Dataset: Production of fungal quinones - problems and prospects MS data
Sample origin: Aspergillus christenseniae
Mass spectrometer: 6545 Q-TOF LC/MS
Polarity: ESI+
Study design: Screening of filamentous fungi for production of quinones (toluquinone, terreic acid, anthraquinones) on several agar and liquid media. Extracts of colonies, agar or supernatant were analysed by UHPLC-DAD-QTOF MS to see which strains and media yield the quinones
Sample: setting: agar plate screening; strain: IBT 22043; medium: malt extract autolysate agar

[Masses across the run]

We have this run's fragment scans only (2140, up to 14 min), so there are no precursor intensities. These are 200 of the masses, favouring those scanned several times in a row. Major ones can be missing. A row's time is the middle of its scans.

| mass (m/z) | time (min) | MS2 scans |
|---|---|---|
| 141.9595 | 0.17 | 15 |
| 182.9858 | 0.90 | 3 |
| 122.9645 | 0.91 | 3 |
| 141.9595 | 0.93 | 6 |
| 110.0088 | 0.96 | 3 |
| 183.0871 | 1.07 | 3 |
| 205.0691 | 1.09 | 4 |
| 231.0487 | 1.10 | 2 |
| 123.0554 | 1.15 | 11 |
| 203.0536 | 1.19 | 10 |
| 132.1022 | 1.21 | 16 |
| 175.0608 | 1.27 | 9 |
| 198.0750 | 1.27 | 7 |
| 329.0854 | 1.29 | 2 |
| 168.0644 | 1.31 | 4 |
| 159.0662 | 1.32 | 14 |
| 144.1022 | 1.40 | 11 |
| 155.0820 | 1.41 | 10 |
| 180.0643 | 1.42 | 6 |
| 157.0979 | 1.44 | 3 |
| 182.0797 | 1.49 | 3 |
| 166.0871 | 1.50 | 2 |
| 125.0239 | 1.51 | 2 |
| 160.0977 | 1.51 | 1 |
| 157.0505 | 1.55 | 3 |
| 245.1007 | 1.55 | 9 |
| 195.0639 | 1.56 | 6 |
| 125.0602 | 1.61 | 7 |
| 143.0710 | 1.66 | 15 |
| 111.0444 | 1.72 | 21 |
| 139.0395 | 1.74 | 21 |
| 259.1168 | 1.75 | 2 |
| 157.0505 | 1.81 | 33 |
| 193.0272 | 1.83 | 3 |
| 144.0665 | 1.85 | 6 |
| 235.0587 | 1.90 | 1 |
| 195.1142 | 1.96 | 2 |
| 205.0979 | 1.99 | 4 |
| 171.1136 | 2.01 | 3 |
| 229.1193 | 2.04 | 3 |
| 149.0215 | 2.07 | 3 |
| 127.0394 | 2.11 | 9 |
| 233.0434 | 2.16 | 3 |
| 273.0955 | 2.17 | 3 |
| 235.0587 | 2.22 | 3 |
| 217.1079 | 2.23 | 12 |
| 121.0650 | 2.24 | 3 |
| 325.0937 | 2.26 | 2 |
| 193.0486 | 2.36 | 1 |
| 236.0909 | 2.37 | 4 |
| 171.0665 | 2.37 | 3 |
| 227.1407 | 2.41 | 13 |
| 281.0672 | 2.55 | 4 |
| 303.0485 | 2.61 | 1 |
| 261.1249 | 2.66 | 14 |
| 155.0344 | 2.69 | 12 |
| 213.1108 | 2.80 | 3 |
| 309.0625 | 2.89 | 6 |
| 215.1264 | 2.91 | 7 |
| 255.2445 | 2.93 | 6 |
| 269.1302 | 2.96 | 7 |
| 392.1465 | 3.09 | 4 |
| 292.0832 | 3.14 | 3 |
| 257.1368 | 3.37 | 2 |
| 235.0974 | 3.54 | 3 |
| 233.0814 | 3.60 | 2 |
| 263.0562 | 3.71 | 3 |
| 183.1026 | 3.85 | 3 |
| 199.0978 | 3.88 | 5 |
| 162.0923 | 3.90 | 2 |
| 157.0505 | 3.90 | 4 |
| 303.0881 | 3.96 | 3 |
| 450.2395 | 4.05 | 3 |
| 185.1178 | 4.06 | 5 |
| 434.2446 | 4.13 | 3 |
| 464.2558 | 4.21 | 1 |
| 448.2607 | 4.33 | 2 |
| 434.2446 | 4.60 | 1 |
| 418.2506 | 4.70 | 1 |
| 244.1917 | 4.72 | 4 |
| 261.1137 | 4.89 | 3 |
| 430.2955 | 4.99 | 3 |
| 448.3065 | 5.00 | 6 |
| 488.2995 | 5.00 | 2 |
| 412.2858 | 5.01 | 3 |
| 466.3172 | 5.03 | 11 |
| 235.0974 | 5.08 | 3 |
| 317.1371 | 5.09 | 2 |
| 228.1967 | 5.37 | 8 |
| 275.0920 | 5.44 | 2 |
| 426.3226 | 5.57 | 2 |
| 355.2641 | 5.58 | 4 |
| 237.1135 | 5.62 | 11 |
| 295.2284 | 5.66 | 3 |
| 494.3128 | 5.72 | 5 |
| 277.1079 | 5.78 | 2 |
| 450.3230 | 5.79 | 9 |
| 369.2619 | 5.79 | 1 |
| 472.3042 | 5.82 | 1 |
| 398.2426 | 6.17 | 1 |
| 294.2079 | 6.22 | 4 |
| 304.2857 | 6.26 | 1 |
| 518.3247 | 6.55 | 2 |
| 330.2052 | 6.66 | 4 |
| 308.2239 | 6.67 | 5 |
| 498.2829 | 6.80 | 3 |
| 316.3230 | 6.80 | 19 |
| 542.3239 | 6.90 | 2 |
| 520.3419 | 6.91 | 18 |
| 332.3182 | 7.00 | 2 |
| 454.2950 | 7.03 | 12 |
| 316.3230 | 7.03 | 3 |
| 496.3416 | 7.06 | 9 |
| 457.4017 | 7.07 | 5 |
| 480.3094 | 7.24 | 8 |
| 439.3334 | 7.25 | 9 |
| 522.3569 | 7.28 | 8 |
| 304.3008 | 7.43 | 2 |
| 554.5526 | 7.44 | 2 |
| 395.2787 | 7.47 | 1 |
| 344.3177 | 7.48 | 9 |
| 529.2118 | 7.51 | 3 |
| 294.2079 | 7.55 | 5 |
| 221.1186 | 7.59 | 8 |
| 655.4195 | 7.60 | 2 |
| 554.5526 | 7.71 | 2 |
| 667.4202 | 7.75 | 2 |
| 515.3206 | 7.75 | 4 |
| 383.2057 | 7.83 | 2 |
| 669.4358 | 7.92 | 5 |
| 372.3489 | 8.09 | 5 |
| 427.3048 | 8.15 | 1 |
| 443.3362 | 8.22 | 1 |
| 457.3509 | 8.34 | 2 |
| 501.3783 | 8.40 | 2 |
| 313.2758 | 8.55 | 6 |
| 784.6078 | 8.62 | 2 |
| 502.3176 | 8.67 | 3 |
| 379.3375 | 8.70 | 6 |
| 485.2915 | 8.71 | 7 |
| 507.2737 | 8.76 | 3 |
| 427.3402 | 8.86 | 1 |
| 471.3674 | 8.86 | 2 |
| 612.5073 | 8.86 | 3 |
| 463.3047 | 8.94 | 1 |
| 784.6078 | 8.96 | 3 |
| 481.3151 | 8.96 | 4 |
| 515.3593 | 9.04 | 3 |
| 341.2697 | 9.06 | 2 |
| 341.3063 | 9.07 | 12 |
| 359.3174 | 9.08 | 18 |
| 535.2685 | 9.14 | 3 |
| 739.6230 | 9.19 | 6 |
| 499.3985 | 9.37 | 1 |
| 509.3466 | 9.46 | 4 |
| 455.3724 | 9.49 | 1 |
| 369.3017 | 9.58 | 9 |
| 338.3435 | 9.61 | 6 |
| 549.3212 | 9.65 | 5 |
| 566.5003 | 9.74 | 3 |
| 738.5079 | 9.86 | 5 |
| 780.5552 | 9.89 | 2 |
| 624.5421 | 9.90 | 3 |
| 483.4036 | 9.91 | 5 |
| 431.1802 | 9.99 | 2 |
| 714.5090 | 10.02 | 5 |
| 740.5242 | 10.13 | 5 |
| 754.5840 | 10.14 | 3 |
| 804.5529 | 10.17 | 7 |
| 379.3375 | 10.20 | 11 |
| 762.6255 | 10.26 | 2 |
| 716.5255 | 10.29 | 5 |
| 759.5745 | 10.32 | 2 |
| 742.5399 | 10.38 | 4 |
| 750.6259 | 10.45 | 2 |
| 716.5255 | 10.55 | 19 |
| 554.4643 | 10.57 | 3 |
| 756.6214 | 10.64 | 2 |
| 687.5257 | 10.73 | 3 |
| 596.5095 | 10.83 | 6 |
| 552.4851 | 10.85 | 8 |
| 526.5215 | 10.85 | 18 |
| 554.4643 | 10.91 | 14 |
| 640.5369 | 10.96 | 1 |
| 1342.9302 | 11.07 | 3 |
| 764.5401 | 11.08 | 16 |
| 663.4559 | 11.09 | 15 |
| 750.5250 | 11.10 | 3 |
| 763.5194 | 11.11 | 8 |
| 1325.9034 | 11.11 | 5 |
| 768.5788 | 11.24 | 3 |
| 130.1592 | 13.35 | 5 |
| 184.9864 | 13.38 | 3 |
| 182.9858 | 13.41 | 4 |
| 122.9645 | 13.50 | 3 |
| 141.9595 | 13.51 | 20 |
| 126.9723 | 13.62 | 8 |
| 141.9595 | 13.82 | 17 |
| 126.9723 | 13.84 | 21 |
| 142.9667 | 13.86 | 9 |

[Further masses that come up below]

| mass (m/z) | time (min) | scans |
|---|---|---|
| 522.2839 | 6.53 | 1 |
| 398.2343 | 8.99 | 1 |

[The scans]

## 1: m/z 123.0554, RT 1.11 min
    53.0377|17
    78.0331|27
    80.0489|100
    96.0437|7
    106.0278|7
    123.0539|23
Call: C6H6N2O, seen as [M+H]+. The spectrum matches Nicotinamide, N=C(O)c1cccnc1 (MSI level 2).
Peaks:
53.0377 C4H5+ (C2H2N2O lost)
78.0331 C5H4N+ (CH3NO lost)
80.0489 C5H6N+ (HNCO lost)
96.0437 C5H6NO+ (HCN lost)
106.0278 C6H4NO+ (NH3 lost)
123.0539 C6H7N2O+ precursor

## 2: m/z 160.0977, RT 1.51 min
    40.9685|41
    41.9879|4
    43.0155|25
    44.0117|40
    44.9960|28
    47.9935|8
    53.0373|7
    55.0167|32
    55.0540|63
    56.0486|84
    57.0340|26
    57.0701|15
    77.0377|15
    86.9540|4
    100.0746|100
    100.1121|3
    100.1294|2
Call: Likely C2:0 N-Acyl 5-aminovaleric acid, CC(=O)NCCCCC(=O)O (C7H13NO3, [M+H]+). Likely class: Fatty Acyls.
Peaks:
44.9960 CHO2+
53.0373 C4H5+
55.0167 C3H3O+
55.0540 C4H7+
56.0486 C3H6N+
57.0340 C3H5O+
57.0701 C4H9+
77.0377 C6H5+
100.0746 C5H10NO+ from *CCCNC(C)=O
Possible structures for C7H13NO3 [M+H]+ (probability):
C2:0 N-Acyl 5-aminovaleric acid, CC(=O)NCCCCC(=O)O (73%)
something else (27%)

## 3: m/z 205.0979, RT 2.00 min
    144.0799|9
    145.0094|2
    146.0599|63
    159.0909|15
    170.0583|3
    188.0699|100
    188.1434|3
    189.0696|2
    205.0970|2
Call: Level 2: Tryptophan | C11H12N2O2 | [M+H]+ | NC(Cc1c[nH]c2ccccc12)C(=O)O The spectrum does not separate it from O=C(O)CNCc1c[nH]c2ccccc12.
Peaks:
144.0799 C10H10N+ (CH3NO2 lost)
146.0599 C9H8NO+ (C2H5NO lost)
159.0909 C10H11N2+ (CH2O2 lost)
170.0583 C11H8NO+ (H2O + NH3 lost)
188.0699 C11H10NO2+ (NH3 lost)
205.0970 C11H13N2O2+ precursor

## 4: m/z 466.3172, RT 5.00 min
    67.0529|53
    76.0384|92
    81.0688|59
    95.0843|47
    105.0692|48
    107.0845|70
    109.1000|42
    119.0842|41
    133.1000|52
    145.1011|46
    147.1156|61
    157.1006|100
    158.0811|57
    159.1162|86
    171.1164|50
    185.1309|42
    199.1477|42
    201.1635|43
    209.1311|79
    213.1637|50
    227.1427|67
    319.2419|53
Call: glycocholic acid, C26H43NO6, [M+H]+, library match (level 2). SMILES CC(CCC(=O)NCC(=O)O)C1CCC2C3C(O)CC4CC(O)CCC4(C)C3CC(O)C12C.
Peaks:
67.0529 C5H7+
76.0384 C2H6NO2+
81.0688 C6H9+
95.0843 C7H11+
105.0692 C8H9+
107.0845 C8H11+
109.1000 C8H13+
119.0842 C9H11+
133.1000 C10H13+
145.1011 C11H13+
147.1156 C11H15+
157.1006 C12H13+
158.0811 C7H12NO3+ from *C(C)CCC(=O)NCC(=O)O
159.1162 C12H15+
171.1164 C13H15+
185.1309 C14H17+
199.1477 C15H19+
201.1635 C15H21+
209.1311 C16H17+
227.1427 C16H19O+

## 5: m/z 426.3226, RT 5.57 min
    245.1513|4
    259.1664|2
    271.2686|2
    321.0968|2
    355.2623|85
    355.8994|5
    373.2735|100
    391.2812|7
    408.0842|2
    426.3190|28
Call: [M+NH4]+ of C24H40O5; best candidate, uncertain: cholic acid, CC(CCC(=O)O)C1CCC2C3C(O)CC4CC(O)CCC4(C)C3CC(O)C12C.
Peaks:
355.2623 C24H35O2+
373.2735 C24H37O3+ (2 H2O + NH3 lost)
391.2812 C24H39O4+ (H2O + NH3 lost)
426.3190 C24H44NO5+ precursor
Possible structures for C24H40O5 [M+NH4]+ (probability):
cholic acid, CC(CCC(=O)O)C1CCC2C3C(O)CC4CC(O)CCC4(C)C3CC(O)C12C (63%)
avicholic acid, CC(CCC(=O)O)C1C(O)CC2C3C(O)CC4CC(O)CCC4(C)C3CCC21C (4%)
something else (33%)

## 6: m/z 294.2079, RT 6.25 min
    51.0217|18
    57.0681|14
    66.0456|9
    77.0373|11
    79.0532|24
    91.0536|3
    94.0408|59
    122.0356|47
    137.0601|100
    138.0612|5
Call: Nonivamide, C17H27NO3, [M+H]+, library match (level 2). SMILES CCCCCCCCC(=O)NCc1ccc(O)c(OC)c1 Could also be Nordihydrocapsaicin (COc1cc(CNC(=O)CCCCCC(C)C)ccc1O).
Peaks:
77.0373 C6H5+
79.0532 C6H7+
91.0536 C7H7+
94.0408 C6H6O+•
122.0356 C7H6O2+•

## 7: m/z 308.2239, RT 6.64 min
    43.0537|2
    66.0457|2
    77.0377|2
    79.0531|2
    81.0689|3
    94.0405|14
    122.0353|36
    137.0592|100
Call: Putatively Dihydrocapsaicin (C18H29NO3, [M+H]+): COc1cc(CNC(=O)CCCCCCC(C)C)ccc1O Ambiguous: n-vanillyldecanamide (CCCCCCCCCC(=O)NCc1ccc(O)c(OC)c1) fits too.
Peaks:
43.0537 C3H7+
77.0377 C6H5+
79.0531 C6H7+
81.0689 C6H9+
94.0405 C6H6O+•
122.0353 C7H6O2+•
137.0592 C8H9O2+

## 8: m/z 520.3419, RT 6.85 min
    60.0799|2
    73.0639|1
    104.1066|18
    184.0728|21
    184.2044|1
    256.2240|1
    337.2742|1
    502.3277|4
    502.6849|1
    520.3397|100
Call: LPC 18:2, C26H50NO7P, [M+H]+; lysophosphatidylcholine by its class-specific fragments.
Peaks:
60.0799 C3H10N+
104.1066 C5H14NO+
184.0728 C5H15NO4P+
184.2044 C12H26N+
502.3277 C26H49NO6P+ (H2O lost)
520.3397 C26H51NO7P+ precursor

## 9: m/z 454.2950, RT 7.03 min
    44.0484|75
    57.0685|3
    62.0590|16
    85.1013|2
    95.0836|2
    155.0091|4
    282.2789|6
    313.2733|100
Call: Level 3: LPE 16:0 | C21H44NO7P | [M+H]+. Branching and the place of the chain on the backbone are not determined.
Peaks:
44.0484 C2H6N+
62.0590 C2H8NO+
282.2789 C18H36NO+
313.2733 C19H37O3+

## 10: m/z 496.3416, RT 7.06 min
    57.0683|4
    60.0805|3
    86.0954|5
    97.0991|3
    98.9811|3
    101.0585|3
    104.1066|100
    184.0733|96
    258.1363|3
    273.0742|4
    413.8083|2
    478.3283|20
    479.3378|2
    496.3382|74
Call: Lipid: LPC 16:0 (C24H50NO7P, [M+H]+).
Peaks:
86.0954 C5H12N+
104.1066 C5H14NO+
478.3283 C24H49NO6P+ (H2O lost)
496.3382 C24H51NO7P+ precursor

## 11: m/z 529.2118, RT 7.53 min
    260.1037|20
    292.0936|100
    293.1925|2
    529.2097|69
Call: [M+Na]+ of C32H30N2O4; best candidate, uncertain: Asperphenamate, O=C(NC(COC(=O)C(Cc1ccccc1)NC(=O)c1ccccc1)Cc1ccccc1)c1ccccc1. Likely class: Carboxylic acids and derivatives.
Peaks:
260.1037 C16H15NNaO+
529.2097 C32H30N2NaO4+ precursor
Possible structures for C32H30N2O4 [M+Na]+ (probability):
Asperphenamate, O=C(NC(COC(=O)C(Cc1ccccc1)NC(=O)c1ccccc1)Cc1ccccc1)c1ccccc1 (66%)
Aurantiamide benzoate, O=C(NC(Cc1ccccc1)C(=O)NC(COC(=O)c1ccccc1)Cc1ccccc1)c1ccccc1 (4%)
something else (30%)

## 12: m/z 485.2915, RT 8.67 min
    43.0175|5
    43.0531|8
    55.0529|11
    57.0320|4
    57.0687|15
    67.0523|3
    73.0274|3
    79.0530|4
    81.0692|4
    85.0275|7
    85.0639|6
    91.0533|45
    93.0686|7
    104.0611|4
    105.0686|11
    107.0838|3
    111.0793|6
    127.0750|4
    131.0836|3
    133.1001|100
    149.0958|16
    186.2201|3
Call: Likely CCCc1ccc(C2OC(C(O)CO)C3OC(c4ccc(CCC)cc4)OC(CCC)C3O2)cc1 or a close isomer (C29H40O6, [M+H]+).
Peaks:
43.0175 C2H3O+
43.0531 C3H7+
55.0529 C4H7+
57.0687 C4H9+
79.0530 C6H7+
85.0275 C4H5O2+
85.0639 C5H9O+
91.0533 C7H7+
93.0686 C7H9+
105.0686 C8H9+
111.0793 C7H11O+
127.0750 C7H11O2+
133.1001 C10H13+
149.0958 C10H13O+
Possible structures for C29H40O6 [M+H]+ (probability):
CCCc1ccc(C2OC(C(O)CO)C3OC(c4ccc(CCC)cc4)OC(CCC)C3O2)cc1 (48%)
CCCCC1OC(c2ccc(CCC)cc2)OC2C(C(O)CO)OC(c3ccc(CC)cc3)OC12 (in silico) (3%)
something else (49%)

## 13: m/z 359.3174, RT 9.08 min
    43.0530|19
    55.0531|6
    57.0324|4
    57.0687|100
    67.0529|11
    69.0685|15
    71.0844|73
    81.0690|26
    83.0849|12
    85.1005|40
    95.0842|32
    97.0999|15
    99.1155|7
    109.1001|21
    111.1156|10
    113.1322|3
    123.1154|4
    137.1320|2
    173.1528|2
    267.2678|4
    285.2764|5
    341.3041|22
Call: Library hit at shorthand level: MG 18:0 | C21H42O4 | [M+H]+.
Peaks:
55.0531 C4H7+
57.0324 C3H5O+
57.0687 C4H9+
67.0529 C5H7+
69.0685 C5H9+
71.0844 C5H11+
81.0690 C6H9+
83.0849 C6H11+
85.1005 C6H13+
95.0842 C7H11+
97.0999 C7H13+
99.1155 C7H15+
109.1001 C8H13+
111.1156 C8H15+
123.1154 C9H15+
137.1320 C10H17+
341.3041 C21H41O3+ (H2O lost)

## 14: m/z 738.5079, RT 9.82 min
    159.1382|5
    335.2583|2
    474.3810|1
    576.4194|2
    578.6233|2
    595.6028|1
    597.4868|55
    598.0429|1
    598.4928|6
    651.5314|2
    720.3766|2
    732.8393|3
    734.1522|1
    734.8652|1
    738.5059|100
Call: PE 36:5, C41H72NO8P, [M+H]+; phosphatidylethanolamine by its class-specific fragments.
Peaks:
597.4868 C39H65O4+
738.5059 C41H73NO8P+ precursor

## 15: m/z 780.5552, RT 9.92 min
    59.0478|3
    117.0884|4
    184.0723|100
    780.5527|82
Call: Fragments are those of a phosphatidylcholine. Mass fits PC 36:5, C44H78NO8P, as [M+H]+.
Peaks:
184.0723 C5H15NO4P+
780.5527 C44H79NO8P+ precursor

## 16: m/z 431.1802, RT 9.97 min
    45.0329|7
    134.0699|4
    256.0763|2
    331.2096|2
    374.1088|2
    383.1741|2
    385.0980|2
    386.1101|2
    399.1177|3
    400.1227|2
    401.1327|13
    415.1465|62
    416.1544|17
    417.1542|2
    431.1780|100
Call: [M+H]+ of C26H26N2O2S; best candidate, uncertain: CC(C)(C)c1ccc2oc(-c3ccc(-c4nc5cc(C(C)(C)C)ccc5o4)s3)nc2c1. Likely class: Benzoxazoles.
Peaks:
45.0329 C2H5O+
415.1465 C25H23N2O2S+ (CH4 lost)
416.1544 C25H24N2O2S+•
431.1780 C26H27N2O2S+ precursor
Possible structures for C26H26N2O2S [M+H]+ (probability):
CC(C)(C)c1ccc2oc(-c3ccc(-c4nc5cc(C(C)(C)C)ccc5o4)s3)nc2c1 (57%)
CC1(C)CCN2CCC(C)(C)c3c2c1cc1cc(-c2nc4ccccc4s2)c(=O)oc31 (5%)
something else (38%)

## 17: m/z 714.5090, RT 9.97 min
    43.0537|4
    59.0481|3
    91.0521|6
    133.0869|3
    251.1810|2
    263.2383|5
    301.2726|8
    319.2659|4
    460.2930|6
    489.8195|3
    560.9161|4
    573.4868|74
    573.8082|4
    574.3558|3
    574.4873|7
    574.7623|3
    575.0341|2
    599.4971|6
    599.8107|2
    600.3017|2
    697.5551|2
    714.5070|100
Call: Lipid: PE 34:3 (C39H72NO8P, [M+H]+). Only the total of carbons and double bonds is known.
Peaks:
43.0537 C3H7+
59.0481 C3H7O+
301.2726 C18H37O3+
573.4868 C37H65O4+
714.5070 C39H73NO8P+ precursor

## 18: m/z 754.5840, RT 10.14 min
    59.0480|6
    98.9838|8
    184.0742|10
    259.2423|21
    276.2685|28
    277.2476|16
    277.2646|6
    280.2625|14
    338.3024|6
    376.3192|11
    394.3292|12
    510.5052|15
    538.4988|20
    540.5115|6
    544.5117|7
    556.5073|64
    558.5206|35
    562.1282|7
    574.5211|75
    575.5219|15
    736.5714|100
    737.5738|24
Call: Lipid HexCer 37:3;O3 (C43H79NO9, [M+H]+); chains and positions are not fixed.
Peaks:
59.0480 C3H7O+
280.2625 C18H34NO+
338.3024 C21H40NO2+
376.3192 C24H42NO2+
394.3292 C24H44NO3+
540.5115 C37H66NO+
556.5073 C37H66NO2+
558.5206 C37H68NO2+
736.5714 C43H78NO8+ (H2O lost)

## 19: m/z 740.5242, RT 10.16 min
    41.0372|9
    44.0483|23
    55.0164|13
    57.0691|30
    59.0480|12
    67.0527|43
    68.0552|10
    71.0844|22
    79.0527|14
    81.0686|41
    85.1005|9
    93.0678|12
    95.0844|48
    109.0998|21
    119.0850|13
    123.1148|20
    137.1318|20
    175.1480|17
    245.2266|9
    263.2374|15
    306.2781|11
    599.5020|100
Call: Fragments are those of a phosphatidylethanolamine. Mass fits PE 36:4, C41H74NO8P, as [M+H]+. Only the total of carbons and double bonds is known.
Peaks:
44.0483 C2H6N+
57.0691 C4H9+
59.0480 C3H7O+
71.0844 C5H11+
81.0686 C6H9+
85.1005 C6H13+
95.0844 C7H11+
109.0998 C8H13+
119.0850 C9H11+
137.1318 C10H17+
175.1480 C13H19+
306.2781 C20H36NO+
599.5020 C39H67O4+

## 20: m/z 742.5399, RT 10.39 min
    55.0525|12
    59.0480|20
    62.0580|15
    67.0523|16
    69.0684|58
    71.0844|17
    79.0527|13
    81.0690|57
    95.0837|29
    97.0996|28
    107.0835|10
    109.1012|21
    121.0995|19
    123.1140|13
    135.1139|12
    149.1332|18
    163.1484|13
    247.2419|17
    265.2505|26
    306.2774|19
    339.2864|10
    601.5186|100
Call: Fragments are those of a phosphatidylethanolamine. Mass fits PE 36:3, C41H76NO8P, as [M+H]+.
Peaks:
59.0480 C3H7O+
71.0844 C5H11+
81.0690 C6H9+
109.1012 C8H13+
121.0995 C9H13+
265.2505 C18H33O+
306.2774 C20H36NO+
339.2864 C21H39O3+
601.5186 C39H69O4+

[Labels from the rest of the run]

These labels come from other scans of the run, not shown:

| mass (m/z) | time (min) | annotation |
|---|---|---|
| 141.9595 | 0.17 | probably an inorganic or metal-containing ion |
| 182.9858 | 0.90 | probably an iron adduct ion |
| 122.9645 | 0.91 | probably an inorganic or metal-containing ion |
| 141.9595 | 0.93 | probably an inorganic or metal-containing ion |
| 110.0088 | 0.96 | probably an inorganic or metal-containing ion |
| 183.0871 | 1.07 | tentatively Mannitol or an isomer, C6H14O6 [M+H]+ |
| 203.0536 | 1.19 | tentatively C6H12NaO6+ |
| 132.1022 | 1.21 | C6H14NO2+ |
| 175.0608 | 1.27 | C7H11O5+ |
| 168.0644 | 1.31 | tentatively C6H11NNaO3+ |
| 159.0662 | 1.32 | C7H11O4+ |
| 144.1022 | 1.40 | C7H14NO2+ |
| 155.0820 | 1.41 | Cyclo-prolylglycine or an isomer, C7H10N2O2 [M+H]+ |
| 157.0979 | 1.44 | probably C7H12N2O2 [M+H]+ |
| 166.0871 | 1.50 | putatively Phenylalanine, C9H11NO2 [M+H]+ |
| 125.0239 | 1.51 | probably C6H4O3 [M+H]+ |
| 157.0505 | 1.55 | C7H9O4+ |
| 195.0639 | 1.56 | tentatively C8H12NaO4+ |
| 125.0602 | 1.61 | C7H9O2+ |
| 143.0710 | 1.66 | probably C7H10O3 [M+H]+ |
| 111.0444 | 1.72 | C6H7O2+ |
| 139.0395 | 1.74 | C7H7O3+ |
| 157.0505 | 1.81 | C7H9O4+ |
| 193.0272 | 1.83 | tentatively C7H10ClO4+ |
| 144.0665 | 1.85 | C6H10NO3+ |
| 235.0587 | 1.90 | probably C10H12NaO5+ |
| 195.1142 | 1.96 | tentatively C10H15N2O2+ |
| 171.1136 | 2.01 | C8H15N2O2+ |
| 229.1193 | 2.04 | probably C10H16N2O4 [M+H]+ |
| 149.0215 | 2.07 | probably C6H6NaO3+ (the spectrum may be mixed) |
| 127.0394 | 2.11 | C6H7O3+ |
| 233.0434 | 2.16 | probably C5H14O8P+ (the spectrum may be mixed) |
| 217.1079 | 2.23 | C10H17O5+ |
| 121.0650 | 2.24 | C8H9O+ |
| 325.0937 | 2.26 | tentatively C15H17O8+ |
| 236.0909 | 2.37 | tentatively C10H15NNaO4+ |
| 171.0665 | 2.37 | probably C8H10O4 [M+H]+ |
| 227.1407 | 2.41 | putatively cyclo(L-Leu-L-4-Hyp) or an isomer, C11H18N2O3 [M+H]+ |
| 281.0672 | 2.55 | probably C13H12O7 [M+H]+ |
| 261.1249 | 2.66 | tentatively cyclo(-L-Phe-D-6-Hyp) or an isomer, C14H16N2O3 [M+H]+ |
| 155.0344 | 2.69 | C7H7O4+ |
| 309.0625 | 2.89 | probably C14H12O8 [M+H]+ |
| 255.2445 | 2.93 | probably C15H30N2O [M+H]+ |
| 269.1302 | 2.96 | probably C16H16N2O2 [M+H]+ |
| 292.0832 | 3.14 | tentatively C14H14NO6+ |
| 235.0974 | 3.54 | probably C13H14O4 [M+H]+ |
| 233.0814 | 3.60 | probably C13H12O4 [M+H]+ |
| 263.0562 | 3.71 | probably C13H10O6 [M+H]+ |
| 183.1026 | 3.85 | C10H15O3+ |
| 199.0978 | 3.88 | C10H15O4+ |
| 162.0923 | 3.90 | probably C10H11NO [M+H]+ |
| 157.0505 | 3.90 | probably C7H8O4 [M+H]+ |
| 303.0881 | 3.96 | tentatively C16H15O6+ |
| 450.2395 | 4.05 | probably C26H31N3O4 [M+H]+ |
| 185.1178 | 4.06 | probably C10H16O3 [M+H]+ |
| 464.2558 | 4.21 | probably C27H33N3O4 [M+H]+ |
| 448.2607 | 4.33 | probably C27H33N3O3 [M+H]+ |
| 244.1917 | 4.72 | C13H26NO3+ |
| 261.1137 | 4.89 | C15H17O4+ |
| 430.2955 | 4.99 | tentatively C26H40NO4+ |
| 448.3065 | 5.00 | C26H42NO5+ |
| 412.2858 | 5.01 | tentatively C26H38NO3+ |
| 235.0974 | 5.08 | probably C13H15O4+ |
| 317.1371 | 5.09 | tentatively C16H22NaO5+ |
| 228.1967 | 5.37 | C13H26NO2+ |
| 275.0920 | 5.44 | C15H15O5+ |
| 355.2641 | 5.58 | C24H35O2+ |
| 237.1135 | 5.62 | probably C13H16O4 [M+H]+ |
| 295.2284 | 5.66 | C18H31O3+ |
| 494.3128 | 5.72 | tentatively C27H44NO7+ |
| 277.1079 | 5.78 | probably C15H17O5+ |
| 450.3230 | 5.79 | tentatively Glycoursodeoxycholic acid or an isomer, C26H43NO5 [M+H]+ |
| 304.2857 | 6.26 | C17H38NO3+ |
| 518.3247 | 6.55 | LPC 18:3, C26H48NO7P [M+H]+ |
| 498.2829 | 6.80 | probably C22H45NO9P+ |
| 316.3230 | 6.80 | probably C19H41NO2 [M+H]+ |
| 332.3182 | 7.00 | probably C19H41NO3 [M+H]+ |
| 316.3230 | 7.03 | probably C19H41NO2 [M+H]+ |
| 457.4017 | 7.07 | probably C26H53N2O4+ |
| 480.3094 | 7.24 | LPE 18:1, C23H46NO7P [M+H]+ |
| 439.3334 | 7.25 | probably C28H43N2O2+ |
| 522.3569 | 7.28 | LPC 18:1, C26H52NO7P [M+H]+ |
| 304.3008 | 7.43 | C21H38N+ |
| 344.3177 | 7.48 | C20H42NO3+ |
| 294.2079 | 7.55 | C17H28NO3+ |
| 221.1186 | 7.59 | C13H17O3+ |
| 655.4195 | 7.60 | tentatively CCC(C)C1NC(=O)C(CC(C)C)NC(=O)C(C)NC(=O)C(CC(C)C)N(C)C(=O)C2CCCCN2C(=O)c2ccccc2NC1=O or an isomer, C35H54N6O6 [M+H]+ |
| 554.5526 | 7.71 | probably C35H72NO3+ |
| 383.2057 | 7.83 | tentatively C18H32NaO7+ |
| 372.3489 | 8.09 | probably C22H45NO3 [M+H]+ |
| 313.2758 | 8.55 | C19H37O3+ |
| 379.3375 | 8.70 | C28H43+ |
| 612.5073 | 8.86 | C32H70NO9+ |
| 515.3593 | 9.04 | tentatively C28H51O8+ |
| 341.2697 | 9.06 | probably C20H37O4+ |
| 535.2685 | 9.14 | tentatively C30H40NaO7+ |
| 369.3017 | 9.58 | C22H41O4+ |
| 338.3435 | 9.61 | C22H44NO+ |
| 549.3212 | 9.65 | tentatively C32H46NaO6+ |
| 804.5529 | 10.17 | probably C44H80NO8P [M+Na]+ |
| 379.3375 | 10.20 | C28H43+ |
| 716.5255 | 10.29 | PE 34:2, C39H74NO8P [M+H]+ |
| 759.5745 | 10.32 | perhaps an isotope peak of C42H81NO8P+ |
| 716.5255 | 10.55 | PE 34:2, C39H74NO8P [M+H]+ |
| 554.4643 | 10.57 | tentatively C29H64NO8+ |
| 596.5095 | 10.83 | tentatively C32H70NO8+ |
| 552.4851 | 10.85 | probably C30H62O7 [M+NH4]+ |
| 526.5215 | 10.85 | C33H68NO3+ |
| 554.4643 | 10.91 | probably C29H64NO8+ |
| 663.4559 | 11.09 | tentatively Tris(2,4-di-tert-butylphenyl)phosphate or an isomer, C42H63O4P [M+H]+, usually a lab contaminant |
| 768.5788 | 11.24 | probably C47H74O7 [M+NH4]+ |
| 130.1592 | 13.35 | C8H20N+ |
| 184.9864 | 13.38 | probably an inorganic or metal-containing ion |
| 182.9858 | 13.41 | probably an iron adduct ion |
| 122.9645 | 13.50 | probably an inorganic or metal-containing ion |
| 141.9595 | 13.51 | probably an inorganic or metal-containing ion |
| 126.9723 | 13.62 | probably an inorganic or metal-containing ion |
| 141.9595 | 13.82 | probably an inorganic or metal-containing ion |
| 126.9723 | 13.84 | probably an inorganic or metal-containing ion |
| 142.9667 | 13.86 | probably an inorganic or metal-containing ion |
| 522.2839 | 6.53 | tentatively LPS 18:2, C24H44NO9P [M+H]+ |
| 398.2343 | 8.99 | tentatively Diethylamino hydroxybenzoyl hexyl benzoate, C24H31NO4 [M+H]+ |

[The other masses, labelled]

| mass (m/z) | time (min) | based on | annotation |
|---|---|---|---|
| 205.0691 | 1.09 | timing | probably [M+Na]+ of the molecule that gives 183.0871 (tentatively Mannitol or an isomer) |
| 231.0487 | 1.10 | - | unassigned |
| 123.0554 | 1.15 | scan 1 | putatively Nicotinamide, C6H6N2O [M+H]+ |
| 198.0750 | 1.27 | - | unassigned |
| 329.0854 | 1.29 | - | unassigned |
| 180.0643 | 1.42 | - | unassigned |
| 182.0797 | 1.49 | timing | probably [M+Na]+ of the molecule that gives 160.0977 (likely C2:0 N-Acyl 5-aminovaleric acid) |
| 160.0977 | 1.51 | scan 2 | likely C2:0 N-Acyl 5-aminovaleric acid, C7H13NO3 [M+H]+ |
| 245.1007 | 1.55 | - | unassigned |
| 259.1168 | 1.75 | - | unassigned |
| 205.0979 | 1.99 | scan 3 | putatively Tryptophan or an isomer, C11H12N2O2 [M+H]+ |
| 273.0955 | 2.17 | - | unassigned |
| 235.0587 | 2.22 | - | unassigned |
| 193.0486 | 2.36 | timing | probably [M+Na]+ of the molecule that gives 171.0665 (C8H10O4) |
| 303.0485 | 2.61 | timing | probably [M+Na]+ of the molecule that gives 281.0672 (C13H12O7) |
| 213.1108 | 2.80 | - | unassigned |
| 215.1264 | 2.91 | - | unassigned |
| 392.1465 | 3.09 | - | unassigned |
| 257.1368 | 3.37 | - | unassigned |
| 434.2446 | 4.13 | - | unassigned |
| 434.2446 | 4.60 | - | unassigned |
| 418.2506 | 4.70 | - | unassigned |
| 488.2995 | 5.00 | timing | probably [M+Na]+ of the molecule that gives 466.3172 (putatively glycocholic acid) |
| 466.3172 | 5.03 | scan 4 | putatively glycocholic acid, C26H43NO6 [M+H]+ |
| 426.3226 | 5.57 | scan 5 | tentatively cholic acid, C24H40O5 [M+NH4]+ |
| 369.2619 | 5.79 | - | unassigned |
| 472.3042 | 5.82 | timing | probably [M+Na]+ of the molecule that gives 450.3230 (tentatively Glycoursodeoxycholic acid or an isomer) |
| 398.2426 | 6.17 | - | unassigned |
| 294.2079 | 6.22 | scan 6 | putatively Nonivamide or an isomer, C17H27NO3 [M+H]+ |
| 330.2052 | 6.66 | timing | probably [M+Na]+ of the molecule that gives 308.2239 (putatively Dihydrocapsaicin or an isomer) |
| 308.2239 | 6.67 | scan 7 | putatively Dihydrocapsaicin or an isomer, C18H29NO3 [M+H]+ |
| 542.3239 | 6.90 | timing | probably [M+Na]+ of the molecule that gives 520.3419 (LPC 18:2) |
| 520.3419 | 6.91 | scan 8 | LPC 18:2, C26H50NO7P [M+H]+ |
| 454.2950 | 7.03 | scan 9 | LPE 16:0, C21H44NO7P [M+H]+ |
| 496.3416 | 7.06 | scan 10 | LPC 16:0, C24H50NO7P [M+H]+ |
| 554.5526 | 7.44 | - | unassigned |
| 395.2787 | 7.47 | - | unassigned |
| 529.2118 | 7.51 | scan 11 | tentatively Asperphenamate, C32H30N2O4 [M+Na]+ |
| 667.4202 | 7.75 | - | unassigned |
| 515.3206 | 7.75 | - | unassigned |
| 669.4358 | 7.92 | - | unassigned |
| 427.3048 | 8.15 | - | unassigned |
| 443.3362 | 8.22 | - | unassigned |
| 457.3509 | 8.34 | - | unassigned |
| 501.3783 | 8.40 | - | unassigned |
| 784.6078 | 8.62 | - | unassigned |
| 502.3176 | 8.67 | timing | probably [M+NH4]+ of the molecule that gives 485.2915 (C29H40O6) |
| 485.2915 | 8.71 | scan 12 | likely CCCc1ccc(C2OC(C(O)CO)C3OC(c4ccc(CCC)cc4)OC(CCC)C3O2)cc1 or an isomer, C29H40O6 [M+H]+ |
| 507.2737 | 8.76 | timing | probably [M+Na]+ of the molecule that gives 485.2915 (C29H40O6) |
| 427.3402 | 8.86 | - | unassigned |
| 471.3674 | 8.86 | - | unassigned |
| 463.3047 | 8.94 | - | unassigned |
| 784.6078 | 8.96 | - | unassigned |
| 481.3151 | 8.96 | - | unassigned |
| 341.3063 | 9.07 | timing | probably [M+H-H2O]+ of the molecule that gives 359.3174 (putatively MG 18:0) |
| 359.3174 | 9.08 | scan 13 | putatively MG 18:0, C21H42O4 [M+H]+ |
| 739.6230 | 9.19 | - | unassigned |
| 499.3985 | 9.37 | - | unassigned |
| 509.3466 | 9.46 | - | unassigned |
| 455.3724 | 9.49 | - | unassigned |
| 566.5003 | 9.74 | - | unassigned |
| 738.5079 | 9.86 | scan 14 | PE 36:5, C41H72NO8P [M+H]+ |
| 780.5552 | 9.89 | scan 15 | PC 36:5, C44H78NO8P [M+H]+ |
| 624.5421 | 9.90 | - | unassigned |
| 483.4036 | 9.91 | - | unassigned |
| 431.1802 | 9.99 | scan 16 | tentatively CC(C)(C)c1ccc2oc(-c3ccc(-c4nc5cc(C(C)(C)C)ccc5o4)s3)nc2c1, C26H26N2O2S [M+H]+, usually a lab contaminant |
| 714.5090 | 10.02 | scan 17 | PE 34:3, C39H72NO8P [M+H]+ |
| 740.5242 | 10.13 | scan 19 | PE 36:4, C41H74NO8P [M+H]+ |
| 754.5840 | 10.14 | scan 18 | HexCer 37:3;O3, C43H79NO9 [M+H]+ |
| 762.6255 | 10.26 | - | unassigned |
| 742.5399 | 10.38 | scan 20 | PE 36:3, C41H76NO8P [M+H]+ |
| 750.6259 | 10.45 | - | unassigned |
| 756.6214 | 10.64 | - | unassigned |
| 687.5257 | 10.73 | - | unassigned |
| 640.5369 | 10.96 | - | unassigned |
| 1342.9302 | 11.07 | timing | probably [2M+NH4]+ of the molecule that gives 663.4559 (tentatively Tris(2,4-di-tert-butylphenyl)phosphate or an isomer), usually a lab contaminant |
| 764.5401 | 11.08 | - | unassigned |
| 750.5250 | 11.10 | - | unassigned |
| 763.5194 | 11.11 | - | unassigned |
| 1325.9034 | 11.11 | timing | probably [2M+H]+ of the molecule that gives 663.4559 (tentatively Tris(2,4-di-tert-butylphenyl)phosphate or an isomer), usually a lab contaminant |

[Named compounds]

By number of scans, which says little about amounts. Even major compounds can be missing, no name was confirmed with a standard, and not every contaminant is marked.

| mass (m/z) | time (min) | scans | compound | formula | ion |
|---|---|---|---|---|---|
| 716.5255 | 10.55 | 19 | PE 34:2 | C39H74NO8P | [M+H]+ |
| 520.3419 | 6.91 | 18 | LPC 18:2 | C26H50NO7P | [M+H]+ |
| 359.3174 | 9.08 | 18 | putatively MG 18:0 | C21H42O4 | [M+H]+ |
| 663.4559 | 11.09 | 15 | tentatively Tris(2,4-di-tert-butylphenyl)phosphate or an isomer, usually a lab contaminant | C42H63O4P | [M+H]+ |
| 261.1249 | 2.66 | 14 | tentatively cyclo(-L-Phe-D-6-Hyp) or an isomer | C14H16N2O3 | [M+H]+ |
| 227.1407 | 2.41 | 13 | putatively cyclo(L-Leu-L-4-Hyp) or an isomer | C11H18N2O3 | [M+H]+ |
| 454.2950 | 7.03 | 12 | LPE 16:0 | C21H44NO7P | [M+H]+ |
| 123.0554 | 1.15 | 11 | putatively Nicotinamide | C6H6N2O | [M+H]+ |
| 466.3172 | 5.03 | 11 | putatively glycocholic acid | C26H43NO6 | [M+H]+ |
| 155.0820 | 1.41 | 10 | Cyclo-prolylglycine or an isomer | C7H10N2O2 | [M+H]+ |
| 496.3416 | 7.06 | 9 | LPC 16:0 | C24H50NO7P | [M+H]+ |
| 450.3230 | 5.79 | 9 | tentatively Glycoursodeoxycholic acid or an isomer | C26H43NO5 | [M+H]+ |
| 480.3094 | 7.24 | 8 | LPE 18:1 | C23H46NO7P | [M+H]+ |
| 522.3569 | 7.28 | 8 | LPC 18:1 | C26H52NO7P | [M+H]+ |
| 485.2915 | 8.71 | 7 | likely CCCc1ccc(C2OC(C(O)CO)C3OC(c4ccc(CCC)cc4)OC(CCC)C3O2)cc1 or an isomer | C29H40O6 | [M+H]+ |
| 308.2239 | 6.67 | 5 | putatively Dihydrocapsaicin or an isomer | C18H29NO3 | [M+H]+ |
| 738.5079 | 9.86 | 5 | PE 36:5 | C41H72NO8P | [M+H]+ |
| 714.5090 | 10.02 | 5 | PE 34:3 | C39H72NO8P | [M+H]+ |
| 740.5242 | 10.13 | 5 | PE 36:4 | C41H74NO8P | [M+H]+ |
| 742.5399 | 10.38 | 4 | PE 36:3 | C41H76NO8P | [M+H]+ |
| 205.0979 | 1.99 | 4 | putatively Tryptophan or an isomer | C11H12N2O2 | [M+H]+ |
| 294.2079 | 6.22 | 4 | putatively Nonivamide or an isomer | C17H27NO3 | [M+H]+ |
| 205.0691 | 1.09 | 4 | tentatively Mannitol or an isomer | C6H14O6 | probably [M+Na]+ |
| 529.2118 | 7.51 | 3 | tentatively Asperphenamate | C32H30N2O4 | [M+Na]+ |
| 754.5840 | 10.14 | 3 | HexCer 37:3;O3 | C43H79NO9 | [M+H]+ |
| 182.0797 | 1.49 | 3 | likely C2:0 N-Acyl 5-aminovaleric acid | C7H13NO3 | probably [M+Na]+ |
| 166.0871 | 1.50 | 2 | putatively Phenylalanine | C9H11NO2 | [M+H]+ |
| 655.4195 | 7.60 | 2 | tentatively CCC(C)C1NC(=O)C(CC(C)C)NC(=O)C(C)NC(=O)C(CC(C)C)N(C)C(=O)C2CCCCN2C(=O)c2ccccc2NC1=O or an isomer | C35H54N6O6 | [M+H]+ |
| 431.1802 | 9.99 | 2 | tentatively CC(C)(C)c1ccc2oc(-c3ccc(-c4nc5cc(C(C)(C)C)ccc5o4)s3)nc2c1, usually a lab contaminant | C26H26N2O2S | [M+H]+ |
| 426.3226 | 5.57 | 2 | tentatively cholic acid | C24H40O5 | [M+NH4]+ |
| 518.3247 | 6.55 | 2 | LPC 18:3 | C26H48NO7P | [M+H]+ |
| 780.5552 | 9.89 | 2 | PC 36:5 | C44H78NO8P | [M+H]+ |
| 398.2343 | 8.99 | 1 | tentatively Diethylamino hydroxybenzoyl hexyl benzoate | C24H31NO4 | [M+H]+ |
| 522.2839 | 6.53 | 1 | tentatively LPS 18:2 | C24H44NO9P | [M+H]+ |